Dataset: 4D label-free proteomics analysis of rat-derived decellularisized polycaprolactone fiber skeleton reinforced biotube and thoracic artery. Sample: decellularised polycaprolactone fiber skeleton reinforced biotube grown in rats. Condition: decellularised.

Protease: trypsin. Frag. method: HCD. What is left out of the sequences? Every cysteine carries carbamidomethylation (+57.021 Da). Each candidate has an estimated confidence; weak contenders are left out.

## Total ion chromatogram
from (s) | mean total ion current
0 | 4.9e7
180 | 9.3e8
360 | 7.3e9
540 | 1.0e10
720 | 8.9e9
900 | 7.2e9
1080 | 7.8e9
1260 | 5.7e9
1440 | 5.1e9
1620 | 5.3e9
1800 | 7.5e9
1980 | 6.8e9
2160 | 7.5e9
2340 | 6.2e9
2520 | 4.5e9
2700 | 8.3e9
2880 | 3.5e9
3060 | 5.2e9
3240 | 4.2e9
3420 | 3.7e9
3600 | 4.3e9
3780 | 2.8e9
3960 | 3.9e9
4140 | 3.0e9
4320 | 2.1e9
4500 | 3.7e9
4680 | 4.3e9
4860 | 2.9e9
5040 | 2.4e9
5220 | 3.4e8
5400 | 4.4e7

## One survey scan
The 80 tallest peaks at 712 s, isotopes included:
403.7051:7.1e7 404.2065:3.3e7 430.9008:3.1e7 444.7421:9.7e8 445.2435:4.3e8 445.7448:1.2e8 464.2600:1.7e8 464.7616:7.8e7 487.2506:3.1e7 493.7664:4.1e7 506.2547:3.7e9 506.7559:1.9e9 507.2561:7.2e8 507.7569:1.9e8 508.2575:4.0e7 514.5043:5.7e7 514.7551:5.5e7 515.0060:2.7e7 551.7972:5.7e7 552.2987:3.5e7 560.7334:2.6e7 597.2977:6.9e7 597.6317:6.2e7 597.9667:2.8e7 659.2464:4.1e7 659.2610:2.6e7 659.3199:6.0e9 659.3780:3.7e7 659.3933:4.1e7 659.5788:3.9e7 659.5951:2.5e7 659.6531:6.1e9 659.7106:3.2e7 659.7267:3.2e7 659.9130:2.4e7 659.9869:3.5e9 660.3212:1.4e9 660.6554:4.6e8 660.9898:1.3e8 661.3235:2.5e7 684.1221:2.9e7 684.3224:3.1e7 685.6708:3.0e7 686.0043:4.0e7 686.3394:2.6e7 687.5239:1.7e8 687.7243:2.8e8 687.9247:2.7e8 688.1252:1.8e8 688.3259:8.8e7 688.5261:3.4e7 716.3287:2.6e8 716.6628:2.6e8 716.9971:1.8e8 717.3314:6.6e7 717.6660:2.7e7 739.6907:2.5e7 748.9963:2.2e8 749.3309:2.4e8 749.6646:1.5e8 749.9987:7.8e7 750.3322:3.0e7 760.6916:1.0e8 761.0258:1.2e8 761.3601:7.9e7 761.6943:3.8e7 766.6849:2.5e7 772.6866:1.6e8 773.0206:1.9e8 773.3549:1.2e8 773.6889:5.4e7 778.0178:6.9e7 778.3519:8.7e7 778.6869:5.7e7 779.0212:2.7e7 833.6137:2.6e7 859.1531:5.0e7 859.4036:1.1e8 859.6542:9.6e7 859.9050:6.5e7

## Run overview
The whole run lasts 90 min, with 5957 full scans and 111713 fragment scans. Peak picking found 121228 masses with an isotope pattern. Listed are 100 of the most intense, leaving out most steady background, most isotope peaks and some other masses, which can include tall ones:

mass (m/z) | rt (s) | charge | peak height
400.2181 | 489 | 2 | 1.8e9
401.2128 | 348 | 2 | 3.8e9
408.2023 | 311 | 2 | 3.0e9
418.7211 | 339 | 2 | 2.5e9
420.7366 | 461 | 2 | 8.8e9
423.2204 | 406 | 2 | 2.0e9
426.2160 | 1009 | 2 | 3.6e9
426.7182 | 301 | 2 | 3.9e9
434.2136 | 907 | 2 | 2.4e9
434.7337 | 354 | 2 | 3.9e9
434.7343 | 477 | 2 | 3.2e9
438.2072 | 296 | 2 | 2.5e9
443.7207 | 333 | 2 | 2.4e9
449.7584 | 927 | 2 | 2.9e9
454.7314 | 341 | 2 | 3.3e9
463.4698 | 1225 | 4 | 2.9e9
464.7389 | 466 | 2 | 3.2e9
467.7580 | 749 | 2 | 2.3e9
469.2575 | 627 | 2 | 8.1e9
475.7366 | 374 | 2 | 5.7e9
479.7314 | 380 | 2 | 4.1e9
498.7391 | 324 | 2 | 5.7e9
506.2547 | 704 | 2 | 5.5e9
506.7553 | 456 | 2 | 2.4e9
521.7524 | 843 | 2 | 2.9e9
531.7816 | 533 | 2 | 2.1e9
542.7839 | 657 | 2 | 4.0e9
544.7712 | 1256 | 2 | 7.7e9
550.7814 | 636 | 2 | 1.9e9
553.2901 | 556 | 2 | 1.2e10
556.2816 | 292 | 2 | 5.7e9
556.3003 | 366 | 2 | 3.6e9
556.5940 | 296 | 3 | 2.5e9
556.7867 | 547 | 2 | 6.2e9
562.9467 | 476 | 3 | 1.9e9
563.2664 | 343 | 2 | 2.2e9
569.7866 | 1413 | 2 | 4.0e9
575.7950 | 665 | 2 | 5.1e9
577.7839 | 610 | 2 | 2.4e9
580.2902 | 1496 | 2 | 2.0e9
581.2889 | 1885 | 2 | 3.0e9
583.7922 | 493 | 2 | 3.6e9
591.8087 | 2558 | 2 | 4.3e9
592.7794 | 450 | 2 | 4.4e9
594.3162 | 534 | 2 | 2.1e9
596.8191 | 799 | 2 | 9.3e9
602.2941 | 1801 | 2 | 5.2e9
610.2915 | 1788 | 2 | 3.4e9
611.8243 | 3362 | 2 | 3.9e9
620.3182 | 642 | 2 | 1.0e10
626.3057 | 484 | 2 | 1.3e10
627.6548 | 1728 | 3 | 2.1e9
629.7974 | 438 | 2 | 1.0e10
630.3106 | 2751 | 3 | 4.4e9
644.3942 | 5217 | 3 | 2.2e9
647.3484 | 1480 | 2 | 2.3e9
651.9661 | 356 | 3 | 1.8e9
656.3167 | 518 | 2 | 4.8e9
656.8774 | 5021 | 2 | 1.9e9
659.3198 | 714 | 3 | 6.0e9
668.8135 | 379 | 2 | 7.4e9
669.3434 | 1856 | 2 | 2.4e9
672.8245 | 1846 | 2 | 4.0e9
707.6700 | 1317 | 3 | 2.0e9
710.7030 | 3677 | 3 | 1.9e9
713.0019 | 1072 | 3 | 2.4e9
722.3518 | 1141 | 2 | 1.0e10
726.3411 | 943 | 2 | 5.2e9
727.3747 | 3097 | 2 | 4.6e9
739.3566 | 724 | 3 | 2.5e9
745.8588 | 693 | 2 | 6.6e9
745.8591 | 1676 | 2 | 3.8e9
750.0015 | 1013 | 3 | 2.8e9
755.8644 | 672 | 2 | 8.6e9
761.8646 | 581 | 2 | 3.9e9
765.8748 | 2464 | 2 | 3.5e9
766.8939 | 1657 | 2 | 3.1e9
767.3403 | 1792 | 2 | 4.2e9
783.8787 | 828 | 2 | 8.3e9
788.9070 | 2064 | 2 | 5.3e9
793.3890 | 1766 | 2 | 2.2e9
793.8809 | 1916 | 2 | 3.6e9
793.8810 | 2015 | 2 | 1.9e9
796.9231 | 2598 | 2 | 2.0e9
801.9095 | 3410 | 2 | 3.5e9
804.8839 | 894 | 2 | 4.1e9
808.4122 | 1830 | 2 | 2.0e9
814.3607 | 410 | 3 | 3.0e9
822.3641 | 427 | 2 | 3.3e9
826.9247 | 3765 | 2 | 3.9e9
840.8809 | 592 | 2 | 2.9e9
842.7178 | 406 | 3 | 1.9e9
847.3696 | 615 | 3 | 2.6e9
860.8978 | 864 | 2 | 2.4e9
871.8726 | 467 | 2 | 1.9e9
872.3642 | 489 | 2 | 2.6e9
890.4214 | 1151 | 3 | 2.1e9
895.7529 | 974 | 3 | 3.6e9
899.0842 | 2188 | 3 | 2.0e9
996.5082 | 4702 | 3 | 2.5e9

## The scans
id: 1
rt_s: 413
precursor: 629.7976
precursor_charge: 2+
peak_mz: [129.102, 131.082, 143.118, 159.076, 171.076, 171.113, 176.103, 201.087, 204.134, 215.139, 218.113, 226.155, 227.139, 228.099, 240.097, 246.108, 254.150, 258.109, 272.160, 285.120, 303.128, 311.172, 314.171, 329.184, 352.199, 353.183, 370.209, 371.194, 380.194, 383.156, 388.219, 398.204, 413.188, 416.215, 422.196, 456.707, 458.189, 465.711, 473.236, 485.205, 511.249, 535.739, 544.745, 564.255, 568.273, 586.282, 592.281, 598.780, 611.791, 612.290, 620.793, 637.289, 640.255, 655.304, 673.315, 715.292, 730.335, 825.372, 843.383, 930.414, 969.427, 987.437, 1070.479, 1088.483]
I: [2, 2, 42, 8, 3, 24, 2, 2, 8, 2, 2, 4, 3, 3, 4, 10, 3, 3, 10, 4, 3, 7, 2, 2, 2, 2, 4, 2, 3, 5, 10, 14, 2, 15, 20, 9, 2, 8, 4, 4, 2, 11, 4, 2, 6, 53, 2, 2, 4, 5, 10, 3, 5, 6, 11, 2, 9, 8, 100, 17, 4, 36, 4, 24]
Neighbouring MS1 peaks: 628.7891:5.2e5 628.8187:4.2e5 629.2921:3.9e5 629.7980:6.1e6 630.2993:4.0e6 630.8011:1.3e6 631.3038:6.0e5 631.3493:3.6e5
Assigned peaks: 129.102 is y1-18, 131.082 is int TG-28, 143.118 is a2, 159.076 is int TG, 171.076 is int P(+15.99)G, 171.113 is b2, 201.087 is int SP(+15.99), 204.134 is y2, 215.139 is int LT, 228.099 is int TGS-18, 240.097 is int GSP(+15.99)-18, 246.108 is int TGS, 254.150 is b3-18, 258.109 is int GSP(+15.99), 272.160 is b3, 311.172 is b4-18, 329.184 is b4, 383.156 is int P(+15.99)GPD, 388.219 is a5, 398.204 is b5-18, 413.188 is y9-18^2, 416.215 is b5, 422.196 is y9^2, 456.707 is y10-18^2, 465.711 is y10^2, 473.236 is y5, 511.249 is b6-18, 535.739 is y12-18^2, 544.745 is y12^2, 568.273 is b7-18, 586.282 is b7, 592.281 is y13-18^2, 620.793 is p-18^2, 655.304 is b8-18, 673.315 is b8, 730.335 is y8, 825.372 is b10-18, 843.383 is b10, 930.414 is y10, 969.427 is y11-18, 987.437 is y11, 1070.479 is y12-18, 1088.483 is y12
Peptide call: GLTGSP(+15.99)GSP(+15.99)GPDGK (confidence 75%)

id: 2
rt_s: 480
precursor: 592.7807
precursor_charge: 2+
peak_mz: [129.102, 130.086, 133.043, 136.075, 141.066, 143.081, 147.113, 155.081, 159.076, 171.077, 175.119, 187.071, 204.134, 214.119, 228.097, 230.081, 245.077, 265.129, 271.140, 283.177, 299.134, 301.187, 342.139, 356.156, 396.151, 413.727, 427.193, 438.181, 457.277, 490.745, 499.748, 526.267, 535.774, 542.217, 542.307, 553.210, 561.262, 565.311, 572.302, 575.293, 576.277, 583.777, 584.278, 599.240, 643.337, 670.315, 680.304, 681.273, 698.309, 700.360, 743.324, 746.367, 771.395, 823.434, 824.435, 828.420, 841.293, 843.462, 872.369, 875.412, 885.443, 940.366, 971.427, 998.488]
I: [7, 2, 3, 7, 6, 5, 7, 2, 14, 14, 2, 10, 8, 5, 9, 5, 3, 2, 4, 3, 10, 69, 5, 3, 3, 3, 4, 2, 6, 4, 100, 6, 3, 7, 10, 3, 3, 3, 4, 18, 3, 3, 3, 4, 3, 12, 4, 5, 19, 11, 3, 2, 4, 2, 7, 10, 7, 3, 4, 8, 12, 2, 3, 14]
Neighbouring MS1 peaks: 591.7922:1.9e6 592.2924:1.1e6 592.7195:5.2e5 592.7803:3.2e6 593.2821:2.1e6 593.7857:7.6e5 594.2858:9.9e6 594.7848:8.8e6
Assigned peaks: 129.102 is y1-18, 130.086 is y1-17, 143.081 is int P(+15.99)G-28, 147.113 is y1, 155.081 is int PG, 159.076 is a2, 171.077 is int P(+15.99)G, 187.071 is b2, 204.134 is y2, 228.097 is int P(+15.99)GG, 283.177 is y3-18, 299.134 is int P(+15.99)GGA, 301.187 is y3, 356.156 is int P(+15.99)GGAG, 396.151 is b5-18, 427.193 is int P(+15.99)GGAGA, 457.277 is y5, 490.745 is y12-18^2, 499.748 is y12^2, 542.217 is b7, 572.302 is y6, 583.777 is p-18^2, 584.278 is p-18^2 M+1, 643.337 is y7, 700.360 is y8, 771.395 is y9, 828.420 is y10, 885.443 is y11, 998.488 is y12
Peptide call: GEP(+15.99)GGAGADGVPGK (confidence 90%)

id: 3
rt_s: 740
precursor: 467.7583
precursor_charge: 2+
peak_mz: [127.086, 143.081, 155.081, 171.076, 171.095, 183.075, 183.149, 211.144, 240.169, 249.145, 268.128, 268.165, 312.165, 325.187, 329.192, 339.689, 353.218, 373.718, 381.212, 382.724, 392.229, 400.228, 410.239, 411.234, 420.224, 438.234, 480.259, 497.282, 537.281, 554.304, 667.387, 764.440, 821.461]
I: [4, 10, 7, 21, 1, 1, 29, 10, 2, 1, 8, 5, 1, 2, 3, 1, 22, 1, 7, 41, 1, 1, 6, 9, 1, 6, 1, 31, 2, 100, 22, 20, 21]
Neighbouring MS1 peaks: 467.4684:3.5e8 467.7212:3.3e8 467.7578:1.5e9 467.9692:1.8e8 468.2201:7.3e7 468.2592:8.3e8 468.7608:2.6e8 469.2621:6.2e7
Assigned peaks: 268.128 is b3, 325.187 is y5-18^2, 353.218 is a4, 381.212 is b4, 537.281 is y4-17, 554.304 is y4, 667.387 is y5
Peptide call: (-17.03)-QGVLLEHR (confidence 75%)

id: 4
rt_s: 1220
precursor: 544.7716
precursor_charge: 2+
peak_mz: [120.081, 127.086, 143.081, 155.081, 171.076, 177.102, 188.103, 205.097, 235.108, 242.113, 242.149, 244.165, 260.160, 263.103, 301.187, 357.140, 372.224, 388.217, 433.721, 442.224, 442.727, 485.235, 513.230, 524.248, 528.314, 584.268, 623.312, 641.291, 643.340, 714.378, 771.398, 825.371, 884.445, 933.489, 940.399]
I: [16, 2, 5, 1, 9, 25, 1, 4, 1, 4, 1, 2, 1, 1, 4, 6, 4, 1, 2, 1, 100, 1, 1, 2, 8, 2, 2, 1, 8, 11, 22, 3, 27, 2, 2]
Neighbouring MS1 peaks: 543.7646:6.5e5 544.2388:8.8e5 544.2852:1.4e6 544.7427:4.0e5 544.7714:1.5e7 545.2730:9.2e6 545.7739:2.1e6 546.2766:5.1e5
Assigned peaks: 120.081 is imm F
Peptide call: GLMAFEHQR (confidence 60%)

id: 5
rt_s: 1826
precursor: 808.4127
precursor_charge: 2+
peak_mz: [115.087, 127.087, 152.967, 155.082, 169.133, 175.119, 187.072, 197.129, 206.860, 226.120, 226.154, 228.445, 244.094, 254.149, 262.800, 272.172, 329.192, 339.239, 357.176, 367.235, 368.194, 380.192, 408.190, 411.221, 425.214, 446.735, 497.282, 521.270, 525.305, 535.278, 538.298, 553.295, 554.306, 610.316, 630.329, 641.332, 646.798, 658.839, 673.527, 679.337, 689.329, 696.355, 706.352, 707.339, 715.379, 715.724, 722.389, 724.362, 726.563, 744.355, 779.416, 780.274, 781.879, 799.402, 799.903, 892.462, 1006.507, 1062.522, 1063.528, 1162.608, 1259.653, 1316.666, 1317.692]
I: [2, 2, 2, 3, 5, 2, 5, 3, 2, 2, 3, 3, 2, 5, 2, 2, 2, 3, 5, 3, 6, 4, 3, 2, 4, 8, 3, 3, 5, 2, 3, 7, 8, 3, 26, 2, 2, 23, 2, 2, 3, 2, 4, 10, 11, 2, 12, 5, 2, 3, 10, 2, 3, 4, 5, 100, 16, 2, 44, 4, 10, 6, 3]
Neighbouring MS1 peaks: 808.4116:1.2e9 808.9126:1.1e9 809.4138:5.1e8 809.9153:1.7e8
Assigned peaks: 127.087 is int GP-28, 155.082 is int GP, 169.133 is int PV-28, 175.119 is y1, 187.072 is b2, 197.129 is int PV, 226.120 is int GPA, 254.149 is int GPV, 272.172 is y2, 329.192 is y3, 357.176 is b4, 367.235 is int LGPV, 368.194 is int PVGN, 446.735 is y10^2, 497.282 is y5, 525.305 is a6, 535.278 is b6-18, 553.295 is b6, 554.306 is y6, 610.316 is b7, 630.329 is y14^2, 658.839 is y15^2, 706.352 is b8-18, 707.339 is b8-17, 715.379 is y16^2, 722.389 is y8, 724.362 is b8, 779.416 is y9, 799.402 is p-18^2, 799.903 is p-17^2, 892.462 is y10, 1006.507 is y11, 1062.522 is b12, 1063.528 is y12, 1162.608 is y13, 1259.653 is y14, 1316.666 is y15
Peptide call: GELGPVGNP(+15.99)GPAGPAGPR (confidence 90%)

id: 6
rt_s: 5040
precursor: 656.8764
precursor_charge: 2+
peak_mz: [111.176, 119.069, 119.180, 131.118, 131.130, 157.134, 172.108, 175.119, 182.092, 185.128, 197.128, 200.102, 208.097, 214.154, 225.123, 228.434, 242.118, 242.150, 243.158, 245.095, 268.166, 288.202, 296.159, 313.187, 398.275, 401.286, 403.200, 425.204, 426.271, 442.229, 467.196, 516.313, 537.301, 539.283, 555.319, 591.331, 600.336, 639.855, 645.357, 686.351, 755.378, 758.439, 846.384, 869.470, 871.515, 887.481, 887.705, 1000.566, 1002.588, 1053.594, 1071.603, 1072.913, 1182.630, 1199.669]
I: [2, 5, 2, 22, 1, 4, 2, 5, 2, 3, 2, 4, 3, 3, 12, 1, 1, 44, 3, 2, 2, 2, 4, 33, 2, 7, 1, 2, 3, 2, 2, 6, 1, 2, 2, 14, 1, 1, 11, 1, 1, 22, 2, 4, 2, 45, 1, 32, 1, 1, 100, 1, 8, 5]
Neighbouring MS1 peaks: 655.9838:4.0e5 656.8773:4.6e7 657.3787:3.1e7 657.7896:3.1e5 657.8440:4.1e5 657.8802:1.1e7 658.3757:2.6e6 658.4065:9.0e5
Assigned peaks: 157.134 is int AI-28, 172.108 is int QA-28, 175.119 is y1, 185.128 is int AI, 200.102 is int QA, 214.154 is a2, 225.123 is b2-17, 242.150 is b2, 288.202 is y2, 296.159 is b3-17, 313.187 is b3, 398.275 is a4, 401.286 is y3, 426.271 is b4, 442.229 is int QAIE, 516.313 is y4, 537.301 is b5-18, 591.331 is y10-18^2, 600.336 is y10^2, 645.357 is y5, 758.439 is y6, 869.470 is y7-18, 887.481 is y7, 1000.566 is y8, 1053.594 is y9-18, 1071.603 is y9, 1182.630 is y10-17, 1199.669 is y10
Peptide call: IQAIELEDLLR (confidence 99%)

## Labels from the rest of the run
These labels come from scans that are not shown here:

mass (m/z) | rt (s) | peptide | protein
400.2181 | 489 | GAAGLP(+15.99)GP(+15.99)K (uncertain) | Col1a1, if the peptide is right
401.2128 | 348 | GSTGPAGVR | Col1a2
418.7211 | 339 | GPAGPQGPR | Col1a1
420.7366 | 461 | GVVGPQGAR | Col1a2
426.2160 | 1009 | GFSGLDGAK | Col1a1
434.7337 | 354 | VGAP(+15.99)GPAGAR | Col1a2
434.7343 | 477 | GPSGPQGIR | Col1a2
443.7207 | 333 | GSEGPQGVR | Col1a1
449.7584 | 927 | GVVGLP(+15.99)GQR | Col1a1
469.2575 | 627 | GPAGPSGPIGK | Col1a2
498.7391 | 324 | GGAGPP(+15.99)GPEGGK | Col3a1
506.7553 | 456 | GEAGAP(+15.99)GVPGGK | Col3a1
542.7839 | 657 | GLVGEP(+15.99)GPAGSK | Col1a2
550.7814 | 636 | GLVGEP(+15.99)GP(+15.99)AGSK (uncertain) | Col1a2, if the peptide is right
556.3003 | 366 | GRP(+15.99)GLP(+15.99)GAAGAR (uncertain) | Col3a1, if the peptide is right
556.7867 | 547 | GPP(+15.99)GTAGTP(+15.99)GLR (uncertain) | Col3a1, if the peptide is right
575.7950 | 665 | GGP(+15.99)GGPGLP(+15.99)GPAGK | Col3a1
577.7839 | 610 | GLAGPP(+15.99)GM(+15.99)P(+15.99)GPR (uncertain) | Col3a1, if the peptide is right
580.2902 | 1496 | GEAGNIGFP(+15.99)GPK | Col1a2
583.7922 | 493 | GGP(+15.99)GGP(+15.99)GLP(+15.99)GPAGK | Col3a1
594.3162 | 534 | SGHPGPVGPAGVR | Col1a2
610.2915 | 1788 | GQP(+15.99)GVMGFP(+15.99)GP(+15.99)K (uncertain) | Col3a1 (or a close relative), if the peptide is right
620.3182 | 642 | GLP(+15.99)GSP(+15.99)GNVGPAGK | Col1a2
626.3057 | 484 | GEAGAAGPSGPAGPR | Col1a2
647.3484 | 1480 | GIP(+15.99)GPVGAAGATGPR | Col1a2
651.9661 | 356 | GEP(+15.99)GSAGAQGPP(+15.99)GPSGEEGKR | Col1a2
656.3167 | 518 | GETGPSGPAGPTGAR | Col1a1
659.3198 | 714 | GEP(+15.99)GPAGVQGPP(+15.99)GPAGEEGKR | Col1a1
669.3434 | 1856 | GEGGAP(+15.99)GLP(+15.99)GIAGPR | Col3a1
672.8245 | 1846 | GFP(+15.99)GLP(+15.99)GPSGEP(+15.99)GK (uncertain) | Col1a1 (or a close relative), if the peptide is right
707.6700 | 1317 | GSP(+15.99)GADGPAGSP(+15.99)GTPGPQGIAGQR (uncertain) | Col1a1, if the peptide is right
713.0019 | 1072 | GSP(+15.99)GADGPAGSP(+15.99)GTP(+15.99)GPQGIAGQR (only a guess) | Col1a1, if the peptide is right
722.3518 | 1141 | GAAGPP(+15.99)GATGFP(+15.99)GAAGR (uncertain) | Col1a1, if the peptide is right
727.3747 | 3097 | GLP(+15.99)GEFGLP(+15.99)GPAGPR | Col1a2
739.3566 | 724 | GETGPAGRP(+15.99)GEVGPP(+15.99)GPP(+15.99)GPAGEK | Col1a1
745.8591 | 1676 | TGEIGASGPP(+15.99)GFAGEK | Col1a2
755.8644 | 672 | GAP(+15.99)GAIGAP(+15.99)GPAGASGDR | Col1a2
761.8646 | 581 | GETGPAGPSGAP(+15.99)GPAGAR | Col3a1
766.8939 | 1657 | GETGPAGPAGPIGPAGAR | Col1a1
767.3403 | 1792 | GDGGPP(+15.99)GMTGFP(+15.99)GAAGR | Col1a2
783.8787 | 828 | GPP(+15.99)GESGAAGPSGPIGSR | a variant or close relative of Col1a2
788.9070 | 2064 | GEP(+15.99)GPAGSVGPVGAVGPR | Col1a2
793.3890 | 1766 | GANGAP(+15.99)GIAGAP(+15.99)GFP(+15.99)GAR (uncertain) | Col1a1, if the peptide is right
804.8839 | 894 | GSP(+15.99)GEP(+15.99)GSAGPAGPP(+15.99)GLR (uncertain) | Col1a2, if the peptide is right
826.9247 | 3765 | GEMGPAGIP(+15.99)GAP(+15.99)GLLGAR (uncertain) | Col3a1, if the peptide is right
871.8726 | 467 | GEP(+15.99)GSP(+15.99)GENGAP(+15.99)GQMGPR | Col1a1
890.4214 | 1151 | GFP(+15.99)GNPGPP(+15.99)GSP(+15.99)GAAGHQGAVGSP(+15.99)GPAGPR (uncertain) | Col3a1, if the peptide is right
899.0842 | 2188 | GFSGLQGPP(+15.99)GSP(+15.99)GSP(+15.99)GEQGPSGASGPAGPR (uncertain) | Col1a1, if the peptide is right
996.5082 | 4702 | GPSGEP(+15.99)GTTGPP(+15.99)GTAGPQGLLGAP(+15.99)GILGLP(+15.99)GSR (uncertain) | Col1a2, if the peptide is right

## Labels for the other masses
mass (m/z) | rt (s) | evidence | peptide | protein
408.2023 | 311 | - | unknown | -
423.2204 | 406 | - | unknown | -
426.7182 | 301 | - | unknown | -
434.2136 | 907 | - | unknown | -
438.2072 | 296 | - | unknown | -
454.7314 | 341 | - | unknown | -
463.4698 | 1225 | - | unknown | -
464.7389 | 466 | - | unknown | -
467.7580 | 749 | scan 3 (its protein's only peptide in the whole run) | (-17.03)-QGVLLEHR (uncertain) | Prxl2a, if the peptide is right (rests on one peptide)
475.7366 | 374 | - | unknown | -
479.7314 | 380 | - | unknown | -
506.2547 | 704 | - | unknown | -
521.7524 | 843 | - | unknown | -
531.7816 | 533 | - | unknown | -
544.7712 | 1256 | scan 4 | GLMAFEHQR (uncertain) | Ganab, if the peptide is right
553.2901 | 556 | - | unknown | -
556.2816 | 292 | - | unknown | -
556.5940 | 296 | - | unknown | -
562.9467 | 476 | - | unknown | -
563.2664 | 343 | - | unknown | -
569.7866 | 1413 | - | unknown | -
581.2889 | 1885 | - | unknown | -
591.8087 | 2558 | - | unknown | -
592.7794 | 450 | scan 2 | GEP(+15.99)GGAGADGVPGK | Col3a1
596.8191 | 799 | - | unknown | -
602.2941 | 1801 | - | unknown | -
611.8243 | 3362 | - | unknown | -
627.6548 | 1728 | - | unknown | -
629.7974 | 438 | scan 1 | GLTGSP(+15.99)GSP(+15.99)GPDGK (uncertain) | Col1a1, if the peptide is right
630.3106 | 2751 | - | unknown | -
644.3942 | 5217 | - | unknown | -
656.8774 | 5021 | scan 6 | IQAIELEDLLR | Bgn
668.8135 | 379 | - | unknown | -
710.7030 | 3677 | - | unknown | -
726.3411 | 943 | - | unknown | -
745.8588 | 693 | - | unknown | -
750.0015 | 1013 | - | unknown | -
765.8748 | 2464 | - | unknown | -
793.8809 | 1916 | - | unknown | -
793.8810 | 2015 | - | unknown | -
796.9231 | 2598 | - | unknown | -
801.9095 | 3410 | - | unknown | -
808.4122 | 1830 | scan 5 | GELGPVGNP(+15.99)GPAGPAGPR | Col1a2
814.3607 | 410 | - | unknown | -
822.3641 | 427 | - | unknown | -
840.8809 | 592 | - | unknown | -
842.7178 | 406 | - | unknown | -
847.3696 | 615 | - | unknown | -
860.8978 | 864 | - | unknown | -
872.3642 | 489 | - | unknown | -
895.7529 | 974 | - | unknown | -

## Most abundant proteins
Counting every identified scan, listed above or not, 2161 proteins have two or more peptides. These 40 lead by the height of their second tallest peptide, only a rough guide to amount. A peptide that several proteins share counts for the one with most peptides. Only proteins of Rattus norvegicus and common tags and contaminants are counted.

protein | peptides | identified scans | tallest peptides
Collagen alpha-1(I) chain (Col1a1, P02454) | 129 | 1026 | 1.0e10 1.0e10 6.0e9
Collagen alpha-2(I) chain (Col1a2, P02466) | 121 | 904 | 1.3e10 1.0e10 8.8e9
Collagen alpha-1(III) chain (Col3a1, P13941) | 81 | 465 | 6.2e9 5.7e9 5.1e9
Collagen alpha-3(VI) chain (Col6a3, A0A8I6AHL9) | 272 | 820 | 2.3e9 1.3e9 1.1e9
Histone H4 (H4c2, P62804) | 23 | 192 | 1.6e9 1.3e9 1.3e9
Histone H2B type 1 (Q00715) | 15 | 86 | 1.2e9 1.2e9 2.7e8
Biglycan (Bgn, P47853) | 50 | 175 | 1.9e9 8.2e8 7.7e8
Collagen alpha-2(VI) chain (Col6a2, A6JKC0) | 95 | 406 | 1.3e9 8.0e8 6.3e8
Annexin A2 (Anxa2, Q07936) | 70 | 253 | 1.3e9 7.9e8 6.9e8
Histone H1.4 (H1-4, P15865) | 14 | 52 | 9.2e8 6.8e8 2.5e8
Collagen alpha-1(VI) chain (Col6a1, D3ZUL3) | 108 | 519 | 1.6e9 6.6e8 6.2e8
Periostin (Postn, A0A8I6AHK0) | 78 | 273 | 8.5e8 6.3e8 5.9e8
Actin, cytoplasmic 1 (Actb, P60711) | 54 | 217 | 3.2e9 6.1e8 5.4e8
Collagen alpha-1(V) chain (Col5a1, Q9JI03) | 44 | 137 | 5.4e8 4.6e8 3.8e8
Decorin (Dcn, Q01129) | 32 | 97 | 7.9e8 4.6e8 3.1e8
Hemoglobin subunit beta-1 (Hbb, P02091) | 38 | 109 | 1.1e9 4.3e8 4.2e8
Fibrillin-1 (Fbn1, A6HPX0) | 224 | 715 | 5.0e8 4.1e8 3.8e8
Histone H2A type 1-C (P0C169) (or a close relative) | 14 | 65 | 1.6e9 4.1e8 9.7e7
Prelamin-A/C (Lmna, P48679) | 60 | 186 | 5.0e8 4.0e8 3.8e8
Collagen type V alpha 2 chain (Col5a2, A0A8I6GEX8) | 46 | 124 | 5.2e8 4.0e8 3.7e8
Fibronectin (Fn1, P04937) | 191 | 450 | 4.2e8 3.9e8 3.7e8
Myosin-9 (Myh9, Q62812) | 163 | 506 | 4.2e8 3.8e8 3.5e8
Mast cell protease 1 (Mcpt1, P09650) | 36 | 79 | 6.0e8 3.8e8 2.6e8
Asporin (Aspn, A0A1W2Q6A1) | 24 | 61 | 3.6e8 3.3e8 1.5e8
Aminopeptidase N (Anpep, P15684) | 60 | 105 | 4.4e8 2.9e8 1.8e8
ADP/ATP translocase 2 (Slc25a5, Q09073) | 30 | 77 | 3.3e8 2.6e8 2.1e8
Collagen alpha-1(XIV) chain (Col14a1, A6HRH1) | 120 | 328 | 3.2e8 2.4e8 2.0e8
Dermatopontin (Predicted), isoform CRA_a (Dpt, A0A096MJF1) | 22 | 80 | 4.4e8 2.4e8 1.7e8
Macrophage mannose receptor 1 (Mrc1, D3ZD31) | 66 | 110 | 3.5e8 2.3e8 1.0e8
Collagen type XII alpha 1 chain (Col12a1, A0A0G2KAJ7) | 188 | 370 | 3.3e8 2.2e8 1.5e8
V-type proton ATPase 16 kDa proteolipid subunit c (Atp6v0c, P63081) | 9 | 35 | 2.4e8 2.1e8 1.1e8
Fibrinogen gamma chain (Fgg, P02680) | 33 | 94 | 2.0e8 2.0e8 1.6e8
Vimentin (Vim, P31000) | 45 | 119 | 8.3e8 1.9e8 1.8e8
Fibrinogen alpha chain (Fga, P06399) | 37 | 124 | 2.1e8 1.8e8 1.3e8
Annexin A1 (Anxa1, P07150) | 31 | 63 | 3.4e8 1.8e8 1.1e8
Complement C4 (C4, P08649) | 48 | 63 | 3.9e8 1.7e8 3.0e7
Myosin light polypeptide 6 (Myl6, Q64119) | 13 | 37 | 5.1e8 1.7e8 1.1e8
Bone marrow proteoglycan (Prg2, Q63189) | 13 | 34 | 1.9e8 1.7e8 1.5e8
Mimecan (Ogn, A6J6V8) | 19 | 62 | 2.1e8 1.6e8 1.3e8
Myosin-4 (Myh4, Q29RW1) | 195 | 409 | 3.5e8 1.5e8 1.4e8